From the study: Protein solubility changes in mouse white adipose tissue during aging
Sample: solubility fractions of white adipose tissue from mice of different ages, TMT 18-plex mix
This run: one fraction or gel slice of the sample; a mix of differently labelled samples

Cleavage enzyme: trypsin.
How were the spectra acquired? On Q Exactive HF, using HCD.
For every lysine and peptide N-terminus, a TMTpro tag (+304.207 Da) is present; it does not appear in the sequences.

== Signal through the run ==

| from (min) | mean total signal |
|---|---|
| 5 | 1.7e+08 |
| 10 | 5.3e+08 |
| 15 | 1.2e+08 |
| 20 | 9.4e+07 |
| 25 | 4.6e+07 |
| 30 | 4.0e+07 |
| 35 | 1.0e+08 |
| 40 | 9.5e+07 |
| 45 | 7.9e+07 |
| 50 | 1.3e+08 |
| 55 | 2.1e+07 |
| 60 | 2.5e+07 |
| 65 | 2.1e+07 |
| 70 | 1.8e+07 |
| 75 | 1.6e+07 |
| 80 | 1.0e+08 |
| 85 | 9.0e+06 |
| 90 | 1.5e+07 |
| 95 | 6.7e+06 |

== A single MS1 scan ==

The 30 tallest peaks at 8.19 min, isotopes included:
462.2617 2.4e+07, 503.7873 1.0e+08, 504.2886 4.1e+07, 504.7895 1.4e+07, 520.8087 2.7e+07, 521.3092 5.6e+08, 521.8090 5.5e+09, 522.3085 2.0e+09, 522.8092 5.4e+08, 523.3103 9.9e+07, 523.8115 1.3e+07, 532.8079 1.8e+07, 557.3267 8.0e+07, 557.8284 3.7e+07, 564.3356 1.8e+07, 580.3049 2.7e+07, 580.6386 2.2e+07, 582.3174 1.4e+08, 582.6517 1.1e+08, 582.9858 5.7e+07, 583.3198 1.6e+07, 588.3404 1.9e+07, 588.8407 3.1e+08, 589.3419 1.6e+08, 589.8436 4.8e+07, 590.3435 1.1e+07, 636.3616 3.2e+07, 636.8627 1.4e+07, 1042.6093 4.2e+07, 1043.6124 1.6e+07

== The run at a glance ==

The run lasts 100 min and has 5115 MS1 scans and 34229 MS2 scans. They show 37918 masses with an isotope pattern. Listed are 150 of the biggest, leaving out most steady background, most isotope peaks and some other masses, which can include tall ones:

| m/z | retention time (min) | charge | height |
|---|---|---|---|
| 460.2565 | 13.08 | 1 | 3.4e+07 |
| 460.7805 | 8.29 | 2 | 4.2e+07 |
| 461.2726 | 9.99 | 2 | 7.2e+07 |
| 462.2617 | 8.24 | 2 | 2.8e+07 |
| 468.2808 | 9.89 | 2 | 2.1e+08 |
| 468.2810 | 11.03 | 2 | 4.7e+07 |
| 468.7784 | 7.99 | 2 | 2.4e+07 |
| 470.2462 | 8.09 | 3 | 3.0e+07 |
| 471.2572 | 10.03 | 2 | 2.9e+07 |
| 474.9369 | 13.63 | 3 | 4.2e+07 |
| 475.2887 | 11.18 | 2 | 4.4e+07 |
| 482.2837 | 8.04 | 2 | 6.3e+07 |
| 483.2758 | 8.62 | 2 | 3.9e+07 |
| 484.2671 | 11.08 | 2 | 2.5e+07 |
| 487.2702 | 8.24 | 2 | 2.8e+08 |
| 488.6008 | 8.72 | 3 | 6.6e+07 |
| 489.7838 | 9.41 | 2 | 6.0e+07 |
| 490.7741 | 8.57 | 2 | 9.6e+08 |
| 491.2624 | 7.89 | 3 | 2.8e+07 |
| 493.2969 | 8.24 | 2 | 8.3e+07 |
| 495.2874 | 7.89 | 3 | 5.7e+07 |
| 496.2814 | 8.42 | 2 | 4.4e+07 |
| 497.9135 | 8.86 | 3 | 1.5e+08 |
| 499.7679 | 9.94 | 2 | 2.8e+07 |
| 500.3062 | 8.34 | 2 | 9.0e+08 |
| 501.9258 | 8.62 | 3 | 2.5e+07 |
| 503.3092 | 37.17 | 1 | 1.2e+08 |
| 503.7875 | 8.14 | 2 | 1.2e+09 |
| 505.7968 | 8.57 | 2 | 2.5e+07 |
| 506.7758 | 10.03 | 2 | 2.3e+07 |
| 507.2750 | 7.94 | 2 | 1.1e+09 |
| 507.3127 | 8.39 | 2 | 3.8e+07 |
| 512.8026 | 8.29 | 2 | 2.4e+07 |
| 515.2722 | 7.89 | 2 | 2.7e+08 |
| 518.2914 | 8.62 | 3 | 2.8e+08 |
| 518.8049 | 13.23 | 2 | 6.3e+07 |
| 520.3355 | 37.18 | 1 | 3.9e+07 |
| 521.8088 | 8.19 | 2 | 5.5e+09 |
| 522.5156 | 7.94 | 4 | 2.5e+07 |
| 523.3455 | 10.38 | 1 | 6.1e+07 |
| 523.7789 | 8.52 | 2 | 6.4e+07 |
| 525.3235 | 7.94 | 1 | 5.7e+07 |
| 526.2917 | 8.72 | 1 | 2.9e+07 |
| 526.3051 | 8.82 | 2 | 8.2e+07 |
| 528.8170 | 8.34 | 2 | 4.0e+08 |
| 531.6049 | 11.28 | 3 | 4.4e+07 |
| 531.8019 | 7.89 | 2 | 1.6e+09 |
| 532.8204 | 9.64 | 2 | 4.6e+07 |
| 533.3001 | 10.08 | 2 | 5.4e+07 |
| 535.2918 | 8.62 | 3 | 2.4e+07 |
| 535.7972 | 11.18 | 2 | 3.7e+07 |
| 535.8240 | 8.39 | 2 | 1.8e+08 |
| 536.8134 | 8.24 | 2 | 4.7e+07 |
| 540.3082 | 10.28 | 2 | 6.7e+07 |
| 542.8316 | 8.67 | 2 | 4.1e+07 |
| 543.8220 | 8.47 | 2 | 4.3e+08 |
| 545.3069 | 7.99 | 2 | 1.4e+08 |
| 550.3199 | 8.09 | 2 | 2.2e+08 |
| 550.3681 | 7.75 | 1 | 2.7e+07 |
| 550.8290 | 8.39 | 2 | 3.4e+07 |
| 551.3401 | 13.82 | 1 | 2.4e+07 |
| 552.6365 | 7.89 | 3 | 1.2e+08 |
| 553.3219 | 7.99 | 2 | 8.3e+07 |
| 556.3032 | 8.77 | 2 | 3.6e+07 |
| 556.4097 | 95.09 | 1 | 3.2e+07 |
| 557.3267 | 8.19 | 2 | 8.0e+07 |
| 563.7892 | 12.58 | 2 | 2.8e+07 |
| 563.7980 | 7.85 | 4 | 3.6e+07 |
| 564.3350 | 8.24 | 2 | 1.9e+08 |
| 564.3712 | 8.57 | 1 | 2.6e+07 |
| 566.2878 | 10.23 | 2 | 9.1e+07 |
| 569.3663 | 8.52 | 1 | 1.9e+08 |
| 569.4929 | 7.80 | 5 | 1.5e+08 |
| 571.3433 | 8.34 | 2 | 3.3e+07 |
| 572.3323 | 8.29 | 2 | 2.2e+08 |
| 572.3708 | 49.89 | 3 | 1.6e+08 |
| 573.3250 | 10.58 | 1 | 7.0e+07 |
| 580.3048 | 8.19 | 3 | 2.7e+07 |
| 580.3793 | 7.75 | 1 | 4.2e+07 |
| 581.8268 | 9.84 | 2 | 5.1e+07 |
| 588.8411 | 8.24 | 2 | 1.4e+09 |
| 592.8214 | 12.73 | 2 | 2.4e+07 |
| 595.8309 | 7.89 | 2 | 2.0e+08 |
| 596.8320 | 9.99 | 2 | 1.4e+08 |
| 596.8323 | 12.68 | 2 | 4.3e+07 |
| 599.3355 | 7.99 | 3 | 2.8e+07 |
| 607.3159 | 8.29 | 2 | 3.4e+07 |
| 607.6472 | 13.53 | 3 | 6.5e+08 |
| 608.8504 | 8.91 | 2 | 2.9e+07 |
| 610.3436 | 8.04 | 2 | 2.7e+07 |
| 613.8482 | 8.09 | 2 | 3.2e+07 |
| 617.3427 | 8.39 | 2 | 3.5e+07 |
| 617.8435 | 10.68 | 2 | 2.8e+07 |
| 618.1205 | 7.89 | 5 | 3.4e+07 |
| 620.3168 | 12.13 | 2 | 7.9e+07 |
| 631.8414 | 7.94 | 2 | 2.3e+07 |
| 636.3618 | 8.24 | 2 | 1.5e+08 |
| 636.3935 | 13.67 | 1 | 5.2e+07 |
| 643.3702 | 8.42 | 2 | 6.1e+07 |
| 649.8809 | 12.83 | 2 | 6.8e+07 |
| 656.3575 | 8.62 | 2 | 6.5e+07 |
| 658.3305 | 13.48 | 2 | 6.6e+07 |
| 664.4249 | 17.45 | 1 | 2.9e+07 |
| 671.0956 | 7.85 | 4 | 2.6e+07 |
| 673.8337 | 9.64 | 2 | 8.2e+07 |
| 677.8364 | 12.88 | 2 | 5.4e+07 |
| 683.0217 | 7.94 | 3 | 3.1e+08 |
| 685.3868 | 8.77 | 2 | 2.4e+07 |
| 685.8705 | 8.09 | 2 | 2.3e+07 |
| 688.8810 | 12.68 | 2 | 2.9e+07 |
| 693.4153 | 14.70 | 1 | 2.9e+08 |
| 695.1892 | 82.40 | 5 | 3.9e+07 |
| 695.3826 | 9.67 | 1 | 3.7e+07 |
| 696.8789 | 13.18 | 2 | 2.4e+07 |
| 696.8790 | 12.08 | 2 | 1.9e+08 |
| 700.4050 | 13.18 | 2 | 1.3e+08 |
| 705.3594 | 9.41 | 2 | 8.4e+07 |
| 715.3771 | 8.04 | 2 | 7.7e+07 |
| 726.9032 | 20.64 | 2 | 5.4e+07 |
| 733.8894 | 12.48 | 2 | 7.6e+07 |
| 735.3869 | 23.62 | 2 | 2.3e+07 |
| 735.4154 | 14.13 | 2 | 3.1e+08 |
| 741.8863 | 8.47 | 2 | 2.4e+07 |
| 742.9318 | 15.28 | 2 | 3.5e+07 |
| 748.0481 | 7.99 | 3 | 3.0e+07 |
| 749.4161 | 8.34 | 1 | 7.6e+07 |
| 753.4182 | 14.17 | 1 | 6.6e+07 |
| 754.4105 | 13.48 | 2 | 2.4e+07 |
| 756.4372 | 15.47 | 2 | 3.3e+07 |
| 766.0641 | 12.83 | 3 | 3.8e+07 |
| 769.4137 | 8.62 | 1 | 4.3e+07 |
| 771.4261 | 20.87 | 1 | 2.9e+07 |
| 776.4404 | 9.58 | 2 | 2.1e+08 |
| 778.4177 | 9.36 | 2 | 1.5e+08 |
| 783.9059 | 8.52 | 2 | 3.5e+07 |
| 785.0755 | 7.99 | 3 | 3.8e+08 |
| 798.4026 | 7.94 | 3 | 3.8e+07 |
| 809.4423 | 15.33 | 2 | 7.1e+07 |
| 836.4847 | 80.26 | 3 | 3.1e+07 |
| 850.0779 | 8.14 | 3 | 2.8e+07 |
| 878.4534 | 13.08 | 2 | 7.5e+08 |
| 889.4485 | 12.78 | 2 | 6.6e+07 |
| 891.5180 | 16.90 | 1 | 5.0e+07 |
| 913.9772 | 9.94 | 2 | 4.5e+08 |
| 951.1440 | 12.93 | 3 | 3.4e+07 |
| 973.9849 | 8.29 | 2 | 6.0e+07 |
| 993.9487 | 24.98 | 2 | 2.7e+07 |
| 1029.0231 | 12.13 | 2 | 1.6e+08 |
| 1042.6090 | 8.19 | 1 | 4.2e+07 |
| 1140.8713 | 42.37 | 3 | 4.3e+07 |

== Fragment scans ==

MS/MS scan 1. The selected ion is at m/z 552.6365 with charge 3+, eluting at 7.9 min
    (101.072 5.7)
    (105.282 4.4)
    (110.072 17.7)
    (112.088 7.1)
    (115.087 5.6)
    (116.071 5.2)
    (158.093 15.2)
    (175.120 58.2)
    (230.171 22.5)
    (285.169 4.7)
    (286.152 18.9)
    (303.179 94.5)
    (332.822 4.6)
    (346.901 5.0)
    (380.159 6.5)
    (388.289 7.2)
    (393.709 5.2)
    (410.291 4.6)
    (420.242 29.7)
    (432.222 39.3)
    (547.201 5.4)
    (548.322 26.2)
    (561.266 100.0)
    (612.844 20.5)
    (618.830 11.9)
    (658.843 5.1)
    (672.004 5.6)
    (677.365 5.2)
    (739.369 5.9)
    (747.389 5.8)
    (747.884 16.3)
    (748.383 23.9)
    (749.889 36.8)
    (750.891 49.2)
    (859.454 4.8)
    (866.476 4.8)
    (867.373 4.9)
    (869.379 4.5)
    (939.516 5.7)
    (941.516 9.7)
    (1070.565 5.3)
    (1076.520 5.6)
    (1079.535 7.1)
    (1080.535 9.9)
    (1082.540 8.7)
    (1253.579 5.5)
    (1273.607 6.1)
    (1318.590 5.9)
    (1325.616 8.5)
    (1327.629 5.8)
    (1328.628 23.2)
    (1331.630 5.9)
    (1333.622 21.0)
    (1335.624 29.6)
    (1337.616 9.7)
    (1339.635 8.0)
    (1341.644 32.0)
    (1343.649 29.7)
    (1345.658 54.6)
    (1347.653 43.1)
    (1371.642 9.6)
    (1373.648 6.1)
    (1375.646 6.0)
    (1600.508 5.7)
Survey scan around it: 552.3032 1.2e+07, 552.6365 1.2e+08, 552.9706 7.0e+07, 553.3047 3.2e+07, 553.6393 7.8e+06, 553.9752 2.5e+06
Proposed sequence: DKQDEEQR (confident)
Interpreted peaks: y4 = 561.266, y2 = 303.179, y1 = 175.120, y3 = 432.222, b1 = 420.242, b4 2+ = 548.322, b5 2+ = 612.844, y2-NH3 = 286.152, y1-NH3 = 158.093, y7 2+ = 618.830, Imm-R-NH3 = 112.088, Imm-Q = 101.072, b6 2+ = 677.365, y2-H2O = 285.169

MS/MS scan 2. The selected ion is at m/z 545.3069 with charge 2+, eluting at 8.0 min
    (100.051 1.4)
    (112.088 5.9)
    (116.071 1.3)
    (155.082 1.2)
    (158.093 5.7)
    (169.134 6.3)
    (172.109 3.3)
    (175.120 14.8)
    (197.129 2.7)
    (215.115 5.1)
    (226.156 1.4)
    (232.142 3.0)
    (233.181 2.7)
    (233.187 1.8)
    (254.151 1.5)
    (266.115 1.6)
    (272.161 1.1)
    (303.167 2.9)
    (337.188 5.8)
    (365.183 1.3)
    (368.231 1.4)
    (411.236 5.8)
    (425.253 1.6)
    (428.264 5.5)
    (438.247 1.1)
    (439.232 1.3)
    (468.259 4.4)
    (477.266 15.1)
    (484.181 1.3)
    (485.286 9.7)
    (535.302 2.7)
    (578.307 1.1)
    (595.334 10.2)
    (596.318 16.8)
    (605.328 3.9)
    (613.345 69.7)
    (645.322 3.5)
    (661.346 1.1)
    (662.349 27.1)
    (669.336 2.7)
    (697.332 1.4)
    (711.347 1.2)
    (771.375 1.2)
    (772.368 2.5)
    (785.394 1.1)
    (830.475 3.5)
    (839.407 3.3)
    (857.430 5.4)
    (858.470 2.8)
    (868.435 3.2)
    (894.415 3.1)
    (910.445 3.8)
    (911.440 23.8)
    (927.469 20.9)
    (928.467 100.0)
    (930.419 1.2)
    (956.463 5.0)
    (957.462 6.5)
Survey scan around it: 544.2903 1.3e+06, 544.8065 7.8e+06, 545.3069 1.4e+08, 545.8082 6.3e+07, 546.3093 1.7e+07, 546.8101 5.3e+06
Proposed sequence: GDQGPVGR (confident)
Interpreted peaks: y6 = 613.345, b4 = 662.349, y6-NH3 = 596.318, b2 = 477.266, y1 = 175.120, y5 = 485.286, int PV-CO = 169.134, Imm-R-NH3 = 112.088, y4-NH3 = 411.236, y1-NH3 = 158.093, y4 = 428.264, y2-NH3 = 215.115, y5-NH3 = 468.259, b3 = 605.328, b4-NH3 = 645.322, a6 = 830.475, y2 = 232.142, b6 = 858.470, int PV = 197.129, int GPV = 254.151, int GP = 155.082, y7-NH3 = 711.347

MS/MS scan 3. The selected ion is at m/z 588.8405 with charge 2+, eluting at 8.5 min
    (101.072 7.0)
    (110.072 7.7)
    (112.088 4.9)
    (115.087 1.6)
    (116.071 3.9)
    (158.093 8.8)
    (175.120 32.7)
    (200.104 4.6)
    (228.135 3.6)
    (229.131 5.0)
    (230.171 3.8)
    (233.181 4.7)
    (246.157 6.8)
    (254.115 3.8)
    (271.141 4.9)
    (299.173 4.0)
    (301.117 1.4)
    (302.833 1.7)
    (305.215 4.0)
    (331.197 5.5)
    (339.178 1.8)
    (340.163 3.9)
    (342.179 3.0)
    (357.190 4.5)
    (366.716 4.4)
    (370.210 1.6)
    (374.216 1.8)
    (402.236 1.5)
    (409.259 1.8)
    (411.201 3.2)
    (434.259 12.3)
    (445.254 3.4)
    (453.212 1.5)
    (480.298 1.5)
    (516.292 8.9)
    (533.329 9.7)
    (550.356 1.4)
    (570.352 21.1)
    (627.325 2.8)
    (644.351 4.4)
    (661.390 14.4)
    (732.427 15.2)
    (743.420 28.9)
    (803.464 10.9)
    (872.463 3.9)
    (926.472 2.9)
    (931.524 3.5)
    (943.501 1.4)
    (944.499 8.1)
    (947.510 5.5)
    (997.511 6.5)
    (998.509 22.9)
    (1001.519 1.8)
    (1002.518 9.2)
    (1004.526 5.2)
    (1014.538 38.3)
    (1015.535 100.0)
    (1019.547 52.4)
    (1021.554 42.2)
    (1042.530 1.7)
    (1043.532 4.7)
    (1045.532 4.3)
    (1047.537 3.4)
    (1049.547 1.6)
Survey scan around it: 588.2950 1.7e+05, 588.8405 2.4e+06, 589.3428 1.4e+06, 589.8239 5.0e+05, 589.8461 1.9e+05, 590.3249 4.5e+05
Proposed sequence: EVQAAQAR (confident)
Interpreted peaks: y1 = 175.120, y7 = 743.420, b4 = 732.427, b3 = 661.390, b1 = 434.259, b5 = 803.464, b2 = 533.329, y5 = 516.292, y1-NH3 = 158.093, Imm-Q = 101.072, y2 = 246.157, y2-NH3 = 229.131, int QAA = 271.141, Imm-R-NH3 = 112.088, y3-NH3 = 357.190, y6 = 644.351, intact tag = 305.215, int VQA = 299.173, b6 = 931.524, y4 = 445.254, int AAQA = 342.179, y6-NH3 = 627.325, y3 = 374.216, int VQAA = 370.210

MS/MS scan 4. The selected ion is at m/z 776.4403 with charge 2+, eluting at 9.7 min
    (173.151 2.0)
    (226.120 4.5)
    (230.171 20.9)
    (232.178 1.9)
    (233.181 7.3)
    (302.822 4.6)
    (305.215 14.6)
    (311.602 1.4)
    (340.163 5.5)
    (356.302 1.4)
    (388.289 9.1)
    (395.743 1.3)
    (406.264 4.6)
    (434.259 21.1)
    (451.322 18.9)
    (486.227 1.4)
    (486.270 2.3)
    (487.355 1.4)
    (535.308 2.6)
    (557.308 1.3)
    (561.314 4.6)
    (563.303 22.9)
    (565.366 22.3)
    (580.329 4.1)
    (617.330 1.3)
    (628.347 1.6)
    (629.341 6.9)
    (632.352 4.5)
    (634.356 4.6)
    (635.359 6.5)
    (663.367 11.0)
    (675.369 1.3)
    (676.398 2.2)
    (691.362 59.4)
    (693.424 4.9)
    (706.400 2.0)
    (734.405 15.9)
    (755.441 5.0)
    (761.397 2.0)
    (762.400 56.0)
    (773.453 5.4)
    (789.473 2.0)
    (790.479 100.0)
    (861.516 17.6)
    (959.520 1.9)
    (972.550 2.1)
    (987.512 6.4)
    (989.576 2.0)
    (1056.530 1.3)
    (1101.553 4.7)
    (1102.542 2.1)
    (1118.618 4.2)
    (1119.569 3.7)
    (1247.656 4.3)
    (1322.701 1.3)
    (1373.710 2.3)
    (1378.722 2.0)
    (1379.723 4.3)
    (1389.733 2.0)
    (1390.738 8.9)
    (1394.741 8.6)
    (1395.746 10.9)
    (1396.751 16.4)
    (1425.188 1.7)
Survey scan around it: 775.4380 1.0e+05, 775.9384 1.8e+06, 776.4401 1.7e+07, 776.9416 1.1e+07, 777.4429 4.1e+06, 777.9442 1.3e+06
Proposed sequence: EEQAPQNK (confident)
Interpreted peaks: y4 = 790.479, b3 = 691.362, b4 = 762.400, b2 = 563.303, y2 = 565.366, b1 = 434.259, y1 = 451.322, y5 = 861.516, a4 = 734.405, intact tag = 305.215, a3 = 663.367, b6 = 987.512, int PQN = 340.163, y4-NH3 = 773.453, y3 = 693.424, b7 = 1101.553, a1 = 406.264, int PQ = 226.120, y7 = 1118.618, a2 = 535.308, y3-NH3 = 676.398, y6-NH3 = 972.550, y6 = 989.576, a6 = 959.520, y4 2+ = 395.743

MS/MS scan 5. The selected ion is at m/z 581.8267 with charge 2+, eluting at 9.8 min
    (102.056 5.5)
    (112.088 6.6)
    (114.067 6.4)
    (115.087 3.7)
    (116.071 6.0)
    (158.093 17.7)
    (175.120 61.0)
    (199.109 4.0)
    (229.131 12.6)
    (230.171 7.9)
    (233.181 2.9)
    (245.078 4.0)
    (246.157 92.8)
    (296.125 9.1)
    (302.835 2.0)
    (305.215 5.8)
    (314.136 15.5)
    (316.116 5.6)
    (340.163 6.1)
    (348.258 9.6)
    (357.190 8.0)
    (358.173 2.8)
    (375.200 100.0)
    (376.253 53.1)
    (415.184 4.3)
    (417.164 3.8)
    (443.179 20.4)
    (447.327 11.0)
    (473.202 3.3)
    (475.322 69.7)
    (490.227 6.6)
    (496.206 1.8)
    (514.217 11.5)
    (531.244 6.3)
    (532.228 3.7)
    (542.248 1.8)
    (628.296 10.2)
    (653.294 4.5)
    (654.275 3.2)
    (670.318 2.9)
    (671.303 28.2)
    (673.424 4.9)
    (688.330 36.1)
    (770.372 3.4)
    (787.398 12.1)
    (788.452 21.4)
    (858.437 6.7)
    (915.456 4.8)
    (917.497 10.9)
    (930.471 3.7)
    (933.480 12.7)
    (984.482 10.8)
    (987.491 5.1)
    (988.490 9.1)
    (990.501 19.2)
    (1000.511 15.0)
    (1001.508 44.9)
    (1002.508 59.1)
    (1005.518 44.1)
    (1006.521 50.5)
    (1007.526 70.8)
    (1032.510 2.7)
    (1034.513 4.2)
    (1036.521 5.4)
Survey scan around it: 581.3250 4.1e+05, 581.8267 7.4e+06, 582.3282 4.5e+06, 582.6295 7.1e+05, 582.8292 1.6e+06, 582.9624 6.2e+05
Proposed sequence: AVPTDEAR (confident)
Interpreted peaks: y3 = 375.200, y2 = 246.157, b2 = 475.322, y1 = 175.120, b1 = 376.253, y6 = 688.330, y6-NH3 = 671.303, b5 = 788.452, int PTDE = 443.179, y1-NH3 = 158.093, int PTD = 314.136, y2-NH3 = 229.131, y7 = 787.398, int PTDEA = 514.217, a2 = 447.327, b6 = 917.497, a1 = 348.258, int PTD-H2O = 296.125, y3-H2O = 357.190, y4 = 490.227, Imm-R-NH3 = 112.088, intact tag = 305.215, int DEA = 316.116, Imm-E = 102.056, b4 = 673.424, int DE = 245.078, int PT = 199.109, int TDEA = 417.164, y7-NH3 = 770.372, y4-NH3 = 473.202, y6-H2O = 670.318, y3-NH3 = 358.173

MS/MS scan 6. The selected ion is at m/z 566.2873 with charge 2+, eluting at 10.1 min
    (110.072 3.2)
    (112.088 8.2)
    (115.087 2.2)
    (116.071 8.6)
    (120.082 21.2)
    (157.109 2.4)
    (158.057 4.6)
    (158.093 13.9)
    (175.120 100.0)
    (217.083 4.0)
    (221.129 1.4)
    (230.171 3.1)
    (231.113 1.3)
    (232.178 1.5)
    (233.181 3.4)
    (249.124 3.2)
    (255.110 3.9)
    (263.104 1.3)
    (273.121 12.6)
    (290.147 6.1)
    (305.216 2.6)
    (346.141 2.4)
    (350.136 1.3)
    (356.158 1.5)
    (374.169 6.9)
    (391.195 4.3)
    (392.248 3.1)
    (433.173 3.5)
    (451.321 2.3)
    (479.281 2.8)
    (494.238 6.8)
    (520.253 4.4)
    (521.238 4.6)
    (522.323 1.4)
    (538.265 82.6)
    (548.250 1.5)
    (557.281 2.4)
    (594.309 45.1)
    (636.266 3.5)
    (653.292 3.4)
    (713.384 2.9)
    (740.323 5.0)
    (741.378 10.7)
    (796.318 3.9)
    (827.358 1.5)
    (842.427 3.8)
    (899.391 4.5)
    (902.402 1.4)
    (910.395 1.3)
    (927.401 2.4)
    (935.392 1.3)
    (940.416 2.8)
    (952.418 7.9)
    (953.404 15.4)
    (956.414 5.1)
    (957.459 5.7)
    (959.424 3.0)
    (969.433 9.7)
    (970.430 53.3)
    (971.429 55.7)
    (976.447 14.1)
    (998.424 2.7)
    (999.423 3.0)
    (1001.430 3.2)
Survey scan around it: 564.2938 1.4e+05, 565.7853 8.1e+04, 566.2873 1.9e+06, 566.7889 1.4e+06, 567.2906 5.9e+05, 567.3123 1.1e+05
Proposed sequence: SSDFTDR (confident)
Interpreted peaks: y1 = 175.120, y4 = 538.265, b3 = 594.309, Imm-F = 120.082, y1-NH3 = 158.093, y2-NH3 = 273.121, b4 = 741.378, Imm-R-NH3 = 112.088, y3-NH3 = 374.169, y2 = 290.147, b6 = 957.459, y6 = 740.323, y4-NH3 = 521.238, y4-H2O = 520.253, y3 = 391.195, int TD = 217.083, b5 = 842.427, y5-NH3 = 636.266, y5 = 653.292, int FT = 249.124, b1 = 392.248, a4 = 713.384, b2 = 479.281, intact tag = 305.216, p-H2O 2+ = 557.281, y1-H2O = 157.109, int FT-CO = 221.129, int DF = 263.104, int SDF = 350.136, int FT-H2O = 231.113

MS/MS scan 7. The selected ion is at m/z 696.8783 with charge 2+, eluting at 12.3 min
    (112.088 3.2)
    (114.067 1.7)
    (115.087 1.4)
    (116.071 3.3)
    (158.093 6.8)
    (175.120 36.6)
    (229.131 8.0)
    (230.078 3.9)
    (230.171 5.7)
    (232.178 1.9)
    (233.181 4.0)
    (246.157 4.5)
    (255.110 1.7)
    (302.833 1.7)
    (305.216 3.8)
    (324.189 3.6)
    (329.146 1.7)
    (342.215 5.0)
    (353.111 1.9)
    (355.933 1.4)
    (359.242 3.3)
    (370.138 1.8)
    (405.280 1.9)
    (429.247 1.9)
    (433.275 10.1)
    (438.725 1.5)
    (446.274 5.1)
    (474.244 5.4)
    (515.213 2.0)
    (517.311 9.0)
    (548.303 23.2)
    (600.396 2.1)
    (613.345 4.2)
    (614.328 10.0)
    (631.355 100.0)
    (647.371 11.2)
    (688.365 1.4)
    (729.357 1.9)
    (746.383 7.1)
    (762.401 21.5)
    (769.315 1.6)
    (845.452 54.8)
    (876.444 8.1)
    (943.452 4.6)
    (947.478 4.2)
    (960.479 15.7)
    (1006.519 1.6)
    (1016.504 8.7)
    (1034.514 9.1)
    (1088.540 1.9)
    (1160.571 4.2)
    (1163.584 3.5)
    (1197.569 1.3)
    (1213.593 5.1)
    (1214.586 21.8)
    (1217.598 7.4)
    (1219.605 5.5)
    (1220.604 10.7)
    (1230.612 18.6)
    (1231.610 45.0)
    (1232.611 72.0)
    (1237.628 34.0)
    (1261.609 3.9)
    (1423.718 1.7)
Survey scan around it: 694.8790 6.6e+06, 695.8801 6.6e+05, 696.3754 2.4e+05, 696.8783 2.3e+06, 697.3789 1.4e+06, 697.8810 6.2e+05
Proposed sequence: QDVDNASLAR (confident)
Interpreted peaks: y6 = 631.355, y8 = 845.452, y1 = 175.120, b2 = 548.303, b4 = 762.401, y9 = 960.479, b3 = 647.371, b1 = 433.275, y6-NH3 = 614.328, b7 = 1034.514, y5 = 517.311, b7-H2O = 1016.504, b5 = 876.444, y2-NH3 = 229.131, y7 = 746.383, y1-NH3 = 158.093, y4 = 446.274, y3-NH3 = 342.215, y9-NH3 = 943.452, y2 = 246.157, b6 = 947.478, y6-H2O = 613.345, int DN = 230.078, intact tag = 305.216, y3 = 359.242, Imm-R-NH3 = 112.088, y4-NH3 = 429.247, y7-NH3 = 729.357, a1 = 405.280, int VDN = 329.146, a7 = 1006.519, p-NH3 2+ = 688.365

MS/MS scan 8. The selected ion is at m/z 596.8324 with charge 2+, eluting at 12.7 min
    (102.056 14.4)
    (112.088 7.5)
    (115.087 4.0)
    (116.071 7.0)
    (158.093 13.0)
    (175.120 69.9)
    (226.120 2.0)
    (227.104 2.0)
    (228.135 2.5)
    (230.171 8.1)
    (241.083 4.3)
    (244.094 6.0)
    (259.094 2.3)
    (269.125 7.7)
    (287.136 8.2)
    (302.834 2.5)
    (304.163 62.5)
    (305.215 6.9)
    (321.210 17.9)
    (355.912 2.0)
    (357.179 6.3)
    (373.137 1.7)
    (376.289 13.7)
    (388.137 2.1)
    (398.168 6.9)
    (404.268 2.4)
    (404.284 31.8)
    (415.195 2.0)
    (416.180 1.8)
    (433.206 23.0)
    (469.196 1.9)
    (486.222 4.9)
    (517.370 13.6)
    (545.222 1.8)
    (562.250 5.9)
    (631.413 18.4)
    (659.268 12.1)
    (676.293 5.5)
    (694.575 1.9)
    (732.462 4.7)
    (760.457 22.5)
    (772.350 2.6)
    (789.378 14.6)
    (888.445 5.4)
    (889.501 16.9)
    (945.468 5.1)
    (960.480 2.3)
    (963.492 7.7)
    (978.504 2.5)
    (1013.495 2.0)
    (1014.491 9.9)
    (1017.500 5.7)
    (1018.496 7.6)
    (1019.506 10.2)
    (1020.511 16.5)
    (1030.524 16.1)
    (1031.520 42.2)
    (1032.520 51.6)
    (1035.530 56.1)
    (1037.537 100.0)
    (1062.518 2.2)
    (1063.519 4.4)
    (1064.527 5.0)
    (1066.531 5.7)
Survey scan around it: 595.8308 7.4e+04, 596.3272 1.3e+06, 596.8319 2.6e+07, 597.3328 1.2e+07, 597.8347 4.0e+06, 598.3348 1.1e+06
Proposed sequence: VLNEEER (confident)
Interpreted peaks: y1 = 175.120, y2 = 304.163, b1 = 404.284, y3 = 433.206, b4 = 760.457, b3 = 631.413, b5 = 889.501, y6 = 789.378, Imm-E = 102.056, a1 = 376.289, b2 = 517.370, y1-NH3 = 158.093, y5-NH3 = 659.268, y2-NH3 = 287.136, Imm-R-NH3 = 112.088, intact tag = 305.215, int LNE = 357.179, int NE = 244.094, y4 = 562.250, y5 = 676.293, int LNEE = 486.222, a4 = 732.462, int EE-H2O = 241.083, y6-NH3 = 772.350, int LN = 228.135, int EE = 259.094, int EEE = 388.137, y3-H2O = 415.195, y4-NH3 = 545.222, y3-NH3 = 416.180, int NEE = 373.137

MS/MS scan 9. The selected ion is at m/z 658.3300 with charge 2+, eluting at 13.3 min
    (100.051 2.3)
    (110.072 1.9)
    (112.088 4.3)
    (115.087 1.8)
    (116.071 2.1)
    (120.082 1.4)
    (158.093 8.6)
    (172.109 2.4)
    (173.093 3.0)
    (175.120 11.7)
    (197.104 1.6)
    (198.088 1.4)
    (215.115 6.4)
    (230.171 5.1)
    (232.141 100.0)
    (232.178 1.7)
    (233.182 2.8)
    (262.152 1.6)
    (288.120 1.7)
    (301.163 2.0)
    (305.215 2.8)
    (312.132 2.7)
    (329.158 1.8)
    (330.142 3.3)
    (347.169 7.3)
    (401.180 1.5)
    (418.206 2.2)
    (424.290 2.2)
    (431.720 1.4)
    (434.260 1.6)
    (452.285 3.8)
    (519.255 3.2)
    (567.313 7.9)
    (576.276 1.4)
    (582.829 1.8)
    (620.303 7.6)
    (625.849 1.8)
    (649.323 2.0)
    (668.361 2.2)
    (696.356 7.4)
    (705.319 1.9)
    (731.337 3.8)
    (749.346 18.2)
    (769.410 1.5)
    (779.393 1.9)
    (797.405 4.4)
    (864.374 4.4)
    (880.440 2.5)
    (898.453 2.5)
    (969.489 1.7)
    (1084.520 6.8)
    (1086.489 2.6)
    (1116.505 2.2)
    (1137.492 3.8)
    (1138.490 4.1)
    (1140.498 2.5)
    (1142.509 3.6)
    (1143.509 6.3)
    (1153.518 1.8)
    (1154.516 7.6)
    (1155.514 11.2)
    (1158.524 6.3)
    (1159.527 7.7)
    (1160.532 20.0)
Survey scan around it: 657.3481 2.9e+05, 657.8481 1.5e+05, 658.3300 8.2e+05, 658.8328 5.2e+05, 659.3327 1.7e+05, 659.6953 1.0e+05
Proposed sequence: FDETTADGR (confident)
Interpreted peaks: y2 = 232.141, y7 = 749.346, y1 = 175.120, y1-NH3 = 158.093, b2 = 567.313, y6 = 620.303, b3 = 696.356, y3 = 347.169, b7 = 1084.520, y2-NH3 = 215.115, y8 = 864.374, b4 = 797.405, Imm-R-NH3 = 112.088, y7-H2O = 731.337, b1 = 452.285, y3-NH3 = 330.142, y5 = 519.255, int TA = 173.093, intact tag = 305.215, b5-H2O = 880.440, b5 = 898.453, a3 = 668.361, y4 = 418.206, a1 = 424.290, p-H2O 2+ = 649.323, b4-H2O = 779.393, y3-H2O = 329.158, int TAD = 288.120, b6 = 969.489, a4 = 769.410, y4-NH3 = 401.180, Imm-F = 120.082

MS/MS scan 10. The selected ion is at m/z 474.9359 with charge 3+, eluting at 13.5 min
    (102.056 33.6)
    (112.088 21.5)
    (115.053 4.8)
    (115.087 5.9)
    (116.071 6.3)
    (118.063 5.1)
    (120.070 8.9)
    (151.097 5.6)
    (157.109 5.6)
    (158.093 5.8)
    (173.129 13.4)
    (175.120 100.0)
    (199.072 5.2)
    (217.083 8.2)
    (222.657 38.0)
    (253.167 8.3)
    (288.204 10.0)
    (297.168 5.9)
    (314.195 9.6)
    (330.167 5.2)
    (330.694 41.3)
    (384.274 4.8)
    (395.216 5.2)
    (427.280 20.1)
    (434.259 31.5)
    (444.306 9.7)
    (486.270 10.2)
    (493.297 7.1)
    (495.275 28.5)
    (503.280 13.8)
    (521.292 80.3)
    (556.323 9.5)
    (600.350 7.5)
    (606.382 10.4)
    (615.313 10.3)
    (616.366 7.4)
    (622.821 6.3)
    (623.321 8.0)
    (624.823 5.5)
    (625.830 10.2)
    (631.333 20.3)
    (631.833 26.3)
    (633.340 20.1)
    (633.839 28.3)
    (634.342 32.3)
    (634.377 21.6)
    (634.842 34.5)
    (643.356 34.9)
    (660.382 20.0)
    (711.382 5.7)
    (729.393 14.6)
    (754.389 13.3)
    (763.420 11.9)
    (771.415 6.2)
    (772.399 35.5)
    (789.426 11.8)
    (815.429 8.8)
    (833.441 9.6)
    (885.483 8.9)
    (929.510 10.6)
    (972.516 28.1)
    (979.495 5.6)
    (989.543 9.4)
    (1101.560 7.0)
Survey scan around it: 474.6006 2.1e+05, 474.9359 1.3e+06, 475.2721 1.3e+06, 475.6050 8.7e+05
Proposed sequence: ESIESEIRR (confident)
Interpreted peaks: y1 = 175.120, b2 = 521.292, y5 2+ = 330.694, y3 2+ = 222.657, y6-NH3 = 772.399, y5-NH3 = 643.356, Imm-E = 102.056, b1 = 434.259, y8 2+ = 495.275, y8-NH3 = 972.516, b3 = 634.377, Imm-R-NH3 = 112.088, y3-NH3 = 427.280, y5 = 660.382, b2-H2O = 503.280, b4 = 763.420, y6 = 789.426, a3 = 606.382, y8-H2O 2+ = 486.270, y3 = 444.306, y2-NH3 = 314.195, y4-NH3 = 556.323, y8 = 989.543, y7-NH3 = 885.483, int ES = 217.083, b3-H2O = 616.366, a2 = 493.297, y6-H2O = 771.415, y1-NH3 = 158.093, y1-H2O = 157.109, b6 = 979.495, y6 2+ = 395.216, int ES-H2O = 199.072, int SIE = 330.167

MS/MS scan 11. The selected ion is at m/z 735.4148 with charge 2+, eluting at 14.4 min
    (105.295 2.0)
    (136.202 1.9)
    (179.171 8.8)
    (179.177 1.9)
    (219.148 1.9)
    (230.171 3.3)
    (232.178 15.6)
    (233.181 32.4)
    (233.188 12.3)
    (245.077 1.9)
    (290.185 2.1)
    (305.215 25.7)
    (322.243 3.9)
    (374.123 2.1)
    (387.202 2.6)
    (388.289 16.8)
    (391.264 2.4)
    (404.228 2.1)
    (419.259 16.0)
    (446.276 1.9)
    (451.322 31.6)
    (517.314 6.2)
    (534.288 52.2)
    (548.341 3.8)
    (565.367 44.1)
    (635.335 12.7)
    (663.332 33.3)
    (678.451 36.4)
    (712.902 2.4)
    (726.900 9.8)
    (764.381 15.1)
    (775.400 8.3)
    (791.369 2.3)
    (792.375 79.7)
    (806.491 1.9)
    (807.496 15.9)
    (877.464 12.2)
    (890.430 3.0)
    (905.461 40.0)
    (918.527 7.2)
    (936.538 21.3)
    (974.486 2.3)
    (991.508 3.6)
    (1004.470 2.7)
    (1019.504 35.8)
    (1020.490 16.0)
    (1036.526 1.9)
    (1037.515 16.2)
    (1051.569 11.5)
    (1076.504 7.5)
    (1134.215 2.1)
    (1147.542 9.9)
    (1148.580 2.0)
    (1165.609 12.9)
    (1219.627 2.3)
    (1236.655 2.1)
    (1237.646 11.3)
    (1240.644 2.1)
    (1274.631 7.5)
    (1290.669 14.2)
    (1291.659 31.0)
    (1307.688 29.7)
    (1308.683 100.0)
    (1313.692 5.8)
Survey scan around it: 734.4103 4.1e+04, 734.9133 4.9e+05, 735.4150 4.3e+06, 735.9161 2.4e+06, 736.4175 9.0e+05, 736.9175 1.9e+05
Proposed sequence: NDEELNK (confident)
Interpreted peaks: b4 = 792.375, b2 = 534.288, y2 = 565.367, b5 = 905.461, y3 = 678.451, b6 = 1019.504, b3 = 663.332, y1 = 451.322, intact tag = 305.215, y5 = 936.538, b1 = 419.259, y4 = 807.496, a4 = 764.381, a3 = 635.335, a5 = 877.464, y6 = 1051.569, p-NH3 2+ = 726.900, y5-H2O = 918.527, y2-NH3 = 548.341, a6 = 991.508, a1 = 391.264, int DEE = 374.123, int DE = 245.077

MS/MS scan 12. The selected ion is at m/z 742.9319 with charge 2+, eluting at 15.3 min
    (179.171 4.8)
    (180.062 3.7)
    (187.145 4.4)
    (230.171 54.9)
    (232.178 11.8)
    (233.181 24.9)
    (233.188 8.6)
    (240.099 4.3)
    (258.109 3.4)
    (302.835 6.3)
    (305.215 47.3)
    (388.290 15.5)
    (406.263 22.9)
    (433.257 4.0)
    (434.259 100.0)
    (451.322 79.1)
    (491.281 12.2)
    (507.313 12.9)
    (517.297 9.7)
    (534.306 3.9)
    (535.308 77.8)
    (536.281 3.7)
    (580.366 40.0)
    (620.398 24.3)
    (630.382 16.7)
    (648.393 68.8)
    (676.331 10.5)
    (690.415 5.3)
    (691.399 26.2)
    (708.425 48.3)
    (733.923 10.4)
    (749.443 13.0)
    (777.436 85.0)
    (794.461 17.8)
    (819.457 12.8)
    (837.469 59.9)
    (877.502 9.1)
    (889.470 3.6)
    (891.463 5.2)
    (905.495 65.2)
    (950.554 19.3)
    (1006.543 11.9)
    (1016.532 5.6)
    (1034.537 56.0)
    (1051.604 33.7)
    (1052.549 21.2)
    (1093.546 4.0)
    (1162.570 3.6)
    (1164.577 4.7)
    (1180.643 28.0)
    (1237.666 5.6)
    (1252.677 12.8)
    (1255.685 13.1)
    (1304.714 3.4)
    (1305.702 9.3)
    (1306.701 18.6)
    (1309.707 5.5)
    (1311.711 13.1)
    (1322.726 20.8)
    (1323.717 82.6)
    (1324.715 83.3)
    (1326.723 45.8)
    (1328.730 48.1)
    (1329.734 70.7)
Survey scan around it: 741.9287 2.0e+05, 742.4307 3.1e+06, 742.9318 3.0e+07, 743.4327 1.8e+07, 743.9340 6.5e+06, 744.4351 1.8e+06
Proposed sequence: ETIEQEK (confident)
Interpreted peaks: b1 = 434.259, b4 = 777.436, y1 = 451.322, b2 = 535.308, b3 = 648.393, b5 = 905.495, y4 = 837.469, b6 = 1034.537, y3 = 708.425, intact tag = 305.215, y2 = 580.366, y6 = 1051.604, y3-NH3 = 691.399, a3 = 620.398, a1 = 406.263, y5 = 950.554, b3-H2O = 630.382, a4 = 749.443, a2 = 507.313, y4-H2O = 819.457, a6 = 1006.543, p-H2O 2+ = 733.923, b2-H2O = 517.297, a5 = 877.502, b6-H2O = 1016.532, y3-H2O = 690.415, int EQ-H2O = 240.099, int EQ = 258.109

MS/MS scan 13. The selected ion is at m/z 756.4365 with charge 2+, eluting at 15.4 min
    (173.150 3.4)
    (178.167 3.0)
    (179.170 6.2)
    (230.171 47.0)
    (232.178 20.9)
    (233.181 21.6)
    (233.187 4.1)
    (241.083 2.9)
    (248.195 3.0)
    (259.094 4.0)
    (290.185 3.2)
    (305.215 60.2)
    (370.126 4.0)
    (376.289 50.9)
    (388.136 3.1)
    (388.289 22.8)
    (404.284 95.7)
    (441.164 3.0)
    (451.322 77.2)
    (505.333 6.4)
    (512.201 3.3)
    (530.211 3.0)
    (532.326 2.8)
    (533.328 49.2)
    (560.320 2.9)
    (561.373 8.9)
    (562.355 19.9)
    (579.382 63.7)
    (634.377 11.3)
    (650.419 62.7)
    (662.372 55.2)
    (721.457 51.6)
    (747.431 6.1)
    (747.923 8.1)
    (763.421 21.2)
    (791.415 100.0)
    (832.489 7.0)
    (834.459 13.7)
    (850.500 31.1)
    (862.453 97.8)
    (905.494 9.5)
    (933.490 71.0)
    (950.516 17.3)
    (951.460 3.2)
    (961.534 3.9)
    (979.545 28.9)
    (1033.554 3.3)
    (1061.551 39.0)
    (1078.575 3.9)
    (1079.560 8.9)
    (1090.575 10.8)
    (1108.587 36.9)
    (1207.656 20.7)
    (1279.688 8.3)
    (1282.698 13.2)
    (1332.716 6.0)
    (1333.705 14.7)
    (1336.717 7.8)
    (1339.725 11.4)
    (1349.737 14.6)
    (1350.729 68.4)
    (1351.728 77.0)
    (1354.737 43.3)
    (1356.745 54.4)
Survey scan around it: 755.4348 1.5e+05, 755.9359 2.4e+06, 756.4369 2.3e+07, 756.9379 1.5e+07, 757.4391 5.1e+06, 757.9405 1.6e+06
Proposed sequence: VEEEAAQK (confident)
Interpreted peaks: b4 = 791.415, b5 = 862.453, b1 = 404.284, y1 = 451.322, b6 = 933.490, y2 = 579.382, y3 = 650.419, intact tag = 305.215, b3 = 662.372, y4 = 721.457, a1 = 376.289, b2 = 533.328, b7 = 1061.551, y7 = 1108.587, y5 = 850.500, y6 = 979.545, a4 = 763.421, y2-NH3 = 562.355, a5 = 834.459, a3 = 634.377, y7-H2O = 1090.575, a6 = 905.494, y2-H2O = 561.373, p-NH3 2+ = 747.923, y5-H2O = 832.489, a2 = 505.333, p-H2O 2+ = 747.431, int EE = 259.094, int EEE-H2O = 370.126, y6-H2O = 961.534, a7 = 1033.554, int EEE = 388.136, int EE-H2O = 241.083

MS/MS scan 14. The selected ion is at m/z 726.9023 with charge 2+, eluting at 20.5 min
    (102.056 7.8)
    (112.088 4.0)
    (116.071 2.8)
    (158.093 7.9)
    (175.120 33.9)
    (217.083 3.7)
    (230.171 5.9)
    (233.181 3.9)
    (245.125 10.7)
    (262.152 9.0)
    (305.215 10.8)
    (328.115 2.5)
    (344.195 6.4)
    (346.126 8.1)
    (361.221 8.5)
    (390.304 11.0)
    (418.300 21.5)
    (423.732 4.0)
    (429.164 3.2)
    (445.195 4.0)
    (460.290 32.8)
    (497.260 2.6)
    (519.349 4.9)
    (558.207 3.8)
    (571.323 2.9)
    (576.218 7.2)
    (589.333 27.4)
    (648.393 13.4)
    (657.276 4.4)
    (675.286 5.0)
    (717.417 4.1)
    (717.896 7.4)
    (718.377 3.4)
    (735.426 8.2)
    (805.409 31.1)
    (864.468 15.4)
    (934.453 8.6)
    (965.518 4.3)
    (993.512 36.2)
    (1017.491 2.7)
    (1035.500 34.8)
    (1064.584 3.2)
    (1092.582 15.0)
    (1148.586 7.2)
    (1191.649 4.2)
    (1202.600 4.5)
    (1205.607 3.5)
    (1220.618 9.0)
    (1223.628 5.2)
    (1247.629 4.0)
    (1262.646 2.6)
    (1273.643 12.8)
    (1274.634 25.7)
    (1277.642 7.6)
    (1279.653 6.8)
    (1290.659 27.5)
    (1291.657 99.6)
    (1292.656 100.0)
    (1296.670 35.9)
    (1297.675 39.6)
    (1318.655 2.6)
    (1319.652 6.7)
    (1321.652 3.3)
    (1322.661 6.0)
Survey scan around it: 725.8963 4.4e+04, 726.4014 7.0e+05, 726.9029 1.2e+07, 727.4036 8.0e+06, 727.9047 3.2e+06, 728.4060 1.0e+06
Proposed sequence: ITESEEVVSR (confident)
Interpreted peaks: b6 = 993.512, y9 = 1035.500, y1 = 175.120, y4 = 460.290, y7 = 805.409, y5 = 589.333, b1 = 418.300, b5 = 864.468, b7 = 1092.582, b3 = 648.393, a1 = 390.304, intact tag = 305.215, y2-NH3 = 245.125, y2 = 262.152, y8 = 934.453, y3 = 361.221, b4 = 735.426, int ESE = 346.126, y1-NH3 = 158.093, Imm-E = 102.056, p-H2O 2+ = 717.896, y3-NH3 = 344.195, b2 = 519.349, a6 = 965.518, b8 = 1191.649, b4-H2O = 717.417, Imm-R-NH3 = 112.088, int SEEV = 445.195, int ES = 217.083, y6 = 718.377, a7 = 1064.584, y5-H2O = 571.323, y9-H2O = 1017.491, int ESE-H2O = 328.115

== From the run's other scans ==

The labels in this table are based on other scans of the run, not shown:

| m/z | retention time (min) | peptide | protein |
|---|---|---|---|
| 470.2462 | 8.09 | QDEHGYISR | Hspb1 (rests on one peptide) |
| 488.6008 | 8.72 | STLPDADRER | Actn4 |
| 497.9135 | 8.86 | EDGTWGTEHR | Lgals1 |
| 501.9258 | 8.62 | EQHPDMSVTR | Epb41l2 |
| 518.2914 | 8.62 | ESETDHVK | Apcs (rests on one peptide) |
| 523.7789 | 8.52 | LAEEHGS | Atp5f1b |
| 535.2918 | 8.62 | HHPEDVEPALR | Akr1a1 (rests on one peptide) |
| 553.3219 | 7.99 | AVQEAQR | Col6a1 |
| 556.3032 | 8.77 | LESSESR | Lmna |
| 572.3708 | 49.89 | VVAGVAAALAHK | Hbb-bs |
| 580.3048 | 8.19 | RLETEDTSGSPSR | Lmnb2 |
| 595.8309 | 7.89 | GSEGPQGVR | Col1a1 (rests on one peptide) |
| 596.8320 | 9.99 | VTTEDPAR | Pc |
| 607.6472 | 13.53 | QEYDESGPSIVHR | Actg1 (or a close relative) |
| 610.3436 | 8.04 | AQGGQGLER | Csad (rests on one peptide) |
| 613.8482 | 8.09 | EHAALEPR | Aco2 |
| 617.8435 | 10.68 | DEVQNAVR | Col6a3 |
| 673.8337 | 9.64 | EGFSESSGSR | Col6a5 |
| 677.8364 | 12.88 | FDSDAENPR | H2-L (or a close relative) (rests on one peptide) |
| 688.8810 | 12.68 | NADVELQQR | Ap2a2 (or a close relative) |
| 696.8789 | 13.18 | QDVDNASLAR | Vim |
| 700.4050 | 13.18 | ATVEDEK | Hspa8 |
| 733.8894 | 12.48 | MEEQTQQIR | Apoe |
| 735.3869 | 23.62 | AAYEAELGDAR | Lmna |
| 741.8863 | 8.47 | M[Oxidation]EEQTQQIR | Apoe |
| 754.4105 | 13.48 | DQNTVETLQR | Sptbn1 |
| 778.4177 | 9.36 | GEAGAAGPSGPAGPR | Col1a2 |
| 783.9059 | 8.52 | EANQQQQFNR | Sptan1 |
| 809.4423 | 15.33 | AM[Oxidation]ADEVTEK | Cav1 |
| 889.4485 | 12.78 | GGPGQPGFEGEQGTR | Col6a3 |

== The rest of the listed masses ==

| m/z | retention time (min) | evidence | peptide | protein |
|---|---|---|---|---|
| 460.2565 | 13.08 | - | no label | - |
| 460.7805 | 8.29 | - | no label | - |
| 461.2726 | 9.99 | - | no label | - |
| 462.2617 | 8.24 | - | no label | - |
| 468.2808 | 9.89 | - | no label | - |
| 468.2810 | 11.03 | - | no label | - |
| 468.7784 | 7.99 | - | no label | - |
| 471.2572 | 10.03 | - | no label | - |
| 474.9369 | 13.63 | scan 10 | ESIESEIRR | Vcp |
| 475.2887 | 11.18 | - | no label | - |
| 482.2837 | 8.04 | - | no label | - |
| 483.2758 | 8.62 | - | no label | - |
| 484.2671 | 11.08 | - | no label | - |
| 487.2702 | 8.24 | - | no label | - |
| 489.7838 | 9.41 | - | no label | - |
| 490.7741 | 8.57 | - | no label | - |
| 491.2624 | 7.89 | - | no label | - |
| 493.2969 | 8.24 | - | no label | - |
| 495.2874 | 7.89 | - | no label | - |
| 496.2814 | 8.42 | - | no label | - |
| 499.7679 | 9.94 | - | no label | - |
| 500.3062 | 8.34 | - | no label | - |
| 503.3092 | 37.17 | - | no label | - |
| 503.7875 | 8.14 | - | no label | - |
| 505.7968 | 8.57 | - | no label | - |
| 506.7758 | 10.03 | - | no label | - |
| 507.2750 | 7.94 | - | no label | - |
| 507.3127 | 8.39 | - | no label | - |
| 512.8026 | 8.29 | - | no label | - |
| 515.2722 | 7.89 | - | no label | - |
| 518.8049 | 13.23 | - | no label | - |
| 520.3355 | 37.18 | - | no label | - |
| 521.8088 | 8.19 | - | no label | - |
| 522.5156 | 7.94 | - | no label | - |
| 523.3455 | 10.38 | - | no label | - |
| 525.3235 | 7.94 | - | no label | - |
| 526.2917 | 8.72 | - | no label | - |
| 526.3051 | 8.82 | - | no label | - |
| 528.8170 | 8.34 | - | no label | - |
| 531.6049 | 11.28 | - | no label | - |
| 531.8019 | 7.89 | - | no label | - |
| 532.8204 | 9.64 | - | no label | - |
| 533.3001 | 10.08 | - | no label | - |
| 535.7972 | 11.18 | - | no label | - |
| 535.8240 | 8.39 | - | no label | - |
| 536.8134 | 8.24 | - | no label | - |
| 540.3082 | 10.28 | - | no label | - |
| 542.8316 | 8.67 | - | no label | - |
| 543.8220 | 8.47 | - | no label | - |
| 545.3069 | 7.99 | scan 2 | GDQGPVGR | Col1a2 |
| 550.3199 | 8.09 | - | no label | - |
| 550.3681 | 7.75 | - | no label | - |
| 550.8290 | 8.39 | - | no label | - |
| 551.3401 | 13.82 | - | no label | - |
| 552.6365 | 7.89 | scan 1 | DKQDEEQR | Calr |
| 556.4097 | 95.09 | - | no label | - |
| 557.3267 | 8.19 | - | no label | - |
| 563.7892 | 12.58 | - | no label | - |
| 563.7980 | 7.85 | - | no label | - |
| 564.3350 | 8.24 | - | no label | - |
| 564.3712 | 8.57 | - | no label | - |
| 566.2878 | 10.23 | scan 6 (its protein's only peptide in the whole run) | SSDFTDR | Aqp1 (rests on one peptide) |
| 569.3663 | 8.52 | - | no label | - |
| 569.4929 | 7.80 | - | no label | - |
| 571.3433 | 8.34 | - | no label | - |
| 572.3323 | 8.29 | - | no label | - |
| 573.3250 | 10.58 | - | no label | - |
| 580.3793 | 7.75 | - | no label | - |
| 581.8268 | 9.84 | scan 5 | AVPTDEAR | Rab11b (or a close relative) |
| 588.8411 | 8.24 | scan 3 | EVQAAQAR | Apoe |
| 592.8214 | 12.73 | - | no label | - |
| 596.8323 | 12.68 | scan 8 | VLNEEER | Cat |
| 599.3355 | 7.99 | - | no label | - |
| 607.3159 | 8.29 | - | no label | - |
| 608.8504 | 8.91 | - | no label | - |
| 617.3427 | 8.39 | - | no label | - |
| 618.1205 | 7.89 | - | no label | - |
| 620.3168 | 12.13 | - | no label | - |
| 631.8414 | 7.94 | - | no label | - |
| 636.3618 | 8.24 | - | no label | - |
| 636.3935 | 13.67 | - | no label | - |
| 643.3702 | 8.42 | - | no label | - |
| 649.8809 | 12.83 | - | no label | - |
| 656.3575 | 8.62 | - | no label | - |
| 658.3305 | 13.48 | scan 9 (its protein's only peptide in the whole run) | FDETTADGR | Fabp5 (rests on one peptide) |
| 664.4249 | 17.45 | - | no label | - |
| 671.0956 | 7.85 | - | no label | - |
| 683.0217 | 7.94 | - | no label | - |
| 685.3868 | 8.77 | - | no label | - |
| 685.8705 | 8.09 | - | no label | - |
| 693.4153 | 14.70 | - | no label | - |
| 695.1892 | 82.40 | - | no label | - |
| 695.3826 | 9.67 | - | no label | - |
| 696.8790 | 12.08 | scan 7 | QDVDNASLAR | Vim |
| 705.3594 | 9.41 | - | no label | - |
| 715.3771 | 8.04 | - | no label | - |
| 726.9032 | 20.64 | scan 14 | ITESEEVVSR | Lmna |
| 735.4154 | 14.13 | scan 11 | NDEELNK | Hist2h2aa1 (or a close relative) |
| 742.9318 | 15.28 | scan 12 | ETIEQEK | Tmsb4x (or a close relative) |
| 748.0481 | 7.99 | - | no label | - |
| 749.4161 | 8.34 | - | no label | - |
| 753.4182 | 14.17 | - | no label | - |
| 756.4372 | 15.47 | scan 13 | VEEEAAQK | Myh9 |
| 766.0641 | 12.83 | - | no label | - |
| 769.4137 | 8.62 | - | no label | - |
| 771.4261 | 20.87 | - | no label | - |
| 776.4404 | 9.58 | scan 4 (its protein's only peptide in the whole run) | EEQAPQNK | Ldha (rests on one peptide) |
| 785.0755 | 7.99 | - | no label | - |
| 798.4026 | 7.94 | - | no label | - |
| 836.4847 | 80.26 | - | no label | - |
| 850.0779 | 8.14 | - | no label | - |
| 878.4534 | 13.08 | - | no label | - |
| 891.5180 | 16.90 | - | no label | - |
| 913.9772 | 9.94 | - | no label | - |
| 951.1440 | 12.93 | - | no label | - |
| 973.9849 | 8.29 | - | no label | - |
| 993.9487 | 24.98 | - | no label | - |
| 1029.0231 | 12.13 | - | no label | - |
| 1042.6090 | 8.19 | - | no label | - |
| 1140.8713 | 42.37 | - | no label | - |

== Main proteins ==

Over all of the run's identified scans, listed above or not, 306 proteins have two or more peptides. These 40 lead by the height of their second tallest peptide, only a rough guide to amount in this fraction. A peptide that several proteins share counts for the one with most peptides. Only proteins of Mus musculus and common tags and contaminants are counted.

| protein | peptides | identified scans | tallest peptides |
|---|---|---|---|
| Collagen alpha-2(I) chain (Col1a2, Q01149) | 2 | 3 | 1.5e+08 1.4e+08 |
| Apolipoprotein E (Apoe, P08226) | 5 | 19 | 1.4e+09 7.6e+07 2.8e+06 |
| Prelamin-A/C (Lmna, P48678) | 7 | 28 | 5.4e+07 4.6e+07 3.6e+07 |
| Collagen alpha-3(VI) chain (Col6a3, E9PWQ3) | 11 | 20 | 6.6e+07 2.8e+07 2.6e+06 |
| Beta-globin (Hbb-bs, A8DUK4) | 6 | 65 | 1.6e+08 2.0e+07 1.1e+06 |
| Band 4.1-like protein 2 (Epb41l2, O70318) | 4 | 6 | 2.5e+07 1.7e+07 2.0e+06 |
| Alpha-actinin-4 (Actn4, P57780) | 3 | 6 | 6.6e+07 1.5e+07 2.9e+06 |
| Ubiquitin-like modifier-activating enzyme 1 (Uba1, Q02053) | 3 | 7 | 1.5e+07 1.4e+07 0 |
| Vimentin (Vim, P20152) | 5 | 16 | 1.9e+08 1.1e+07 4.9e+06 |
| Myosin-11 (Myh11, O08638) | 9 | 42 | 1.1e+07 9.3e+06 8.9e+06 |
| Filamin-A (Flna, Q8BTM8) | 4 | 8 | 9.1e+06 8.2e+06 8.8e+04 |
| Transitional endoplasmic reticulum ATPase (Vcp, Q01853) | 3 | 6 | 4.2e+07 8.0e+06 1.4e+06 |
| Laminin subunit beta-2 (Lamb2, Q61292) | 3 | 5 | 9.4e+06 7.9e+06 6.1e+06 |
| Spectrin alpha chain, non-erythrocytic 1 (Sptan1, P16546) | 4 | 8 | 3.5e+07 7.6e+06 2.9e+05 |
| Spectrin beta chain, non-erythrocytic 1 (Sptbn1, Q62261) | 9 | 20 | 2.4e+07 7.5e+06 4.1e+06 |
| Myosin-9 (Myh9, Q8VDD5) | 3 | 8 | 3.3e+07 5.9e+06 4.4e+04 |
| Puromycin-sensitive aminopeptidase (Npepps, Q11011) | 2 | 3 | 9.6e+06 5.6e+06 |
| Fatty acid synthase (Fasn, P19096) | 12 | 37 | 8.5e+06 5.5e+06 3.6e+06 |
| Lamin-B2 (Lmnb2, P21619) | 4 | 9 | 2.7e+07 4.6e+06 9.0e+05 |
| Pyruvate carboxylase, mitochondrial (Pc, Q05920) | 3 | 8 | 1.4e+08 4.3e+06 1.5e+06 |
| Moesin (Msn, P26041) | 4 | 10 | 5.7e+06 3.5e+06 8.5e+05 |
| Alpha-mannosidase 2C1 (Man2c1, Q91W89) | 2 | 2 | 3.9e+06 3.4e+06 |
| Tropomyosin beta chain (Tpm2, P58774) (or a close relative) | 2 | 10 | 1.6e+07 3.2e+06 |
| Heterogeneous nuclear ribonucleoprotein M (Hnrnpm, Q9D0E1) | 3 | 10 | 4.2e+06 3.0e+06 1.9e+06 |
| Chromobox protein homolog 3 (Cbx3, P23198) | 2 | 7 | 5.6e+06 3.0e+06 |
| Triosephosphate isomerase (Tpi1, P17751) | 2 | 5 | 1.1e+07 3.0e+06 |
| Plectin (Plec, Q9QXS1) | 15 | 24 | 5.2e+06 2.7e+06 2.0e+06 |
| Glyceraldehyde-3-phosphate dehydrogenase (Gapdh, P16858) | 2 | 43 | 9.1e+06 2.3e+06 |
| Laminin subunit gamma-1 (Lamc1, P02468) | 3 | 10 | 1.0e+07 2.2e+06 2.0e+06 |
| Cytoplasmic aconitate hydratase (Aco1, P28271) | 4 | 9 | 1.5e+07 2.1e+06 1.6e+06 |
| Heterogeneous nuclear ribonucleoproteins C1/C2 (Hnrnpc, Q9Z204) | 2 | 2 | 3.3e+06 2.1e+06 |
| Caveolae-associated protein 1 (Cavin1, O54724) | 3 | 16 | 2.2e+06 2.0e+06 1.6e+06 |
| Kinesin-1 heavy chain (Kif5b, Q61768) | 2 | 2 | 5.0e+06 2.0e+06 |
| Periplakin (Ppl, Q9R269) | 8 | 12 | 2.0e+06 1.9e+06 1.8e+06 |
| Utrophin (Utrn, E9Q6R7) | 7 | 12 | 3.9e+06 1.7e+06 1.6e+06 |
| AP-2 complex subunit alpha-2 (Ap2a2, P17427) | 3 | 7 | 2.9e+07 1.7e+06 1.0e+05 |
| Catenin beta-1 (Ctnnb1, Q02248) | 2 | 4 | 3.0e+06 1.7e+06 |
| Sorting nexin-2 (Snx2, Q9CWK8) | 2 | 8 | 5.2e+06 1.6e+06 |
| Semenoclotin (Q62216) | 2 | 8 | 7.6e+06 1.5e+06 |
| Ribosome-binding protein 1 (Rrbp1, Q99PL5) | 2 | 4 | 2.9e+06 1.5e+06 |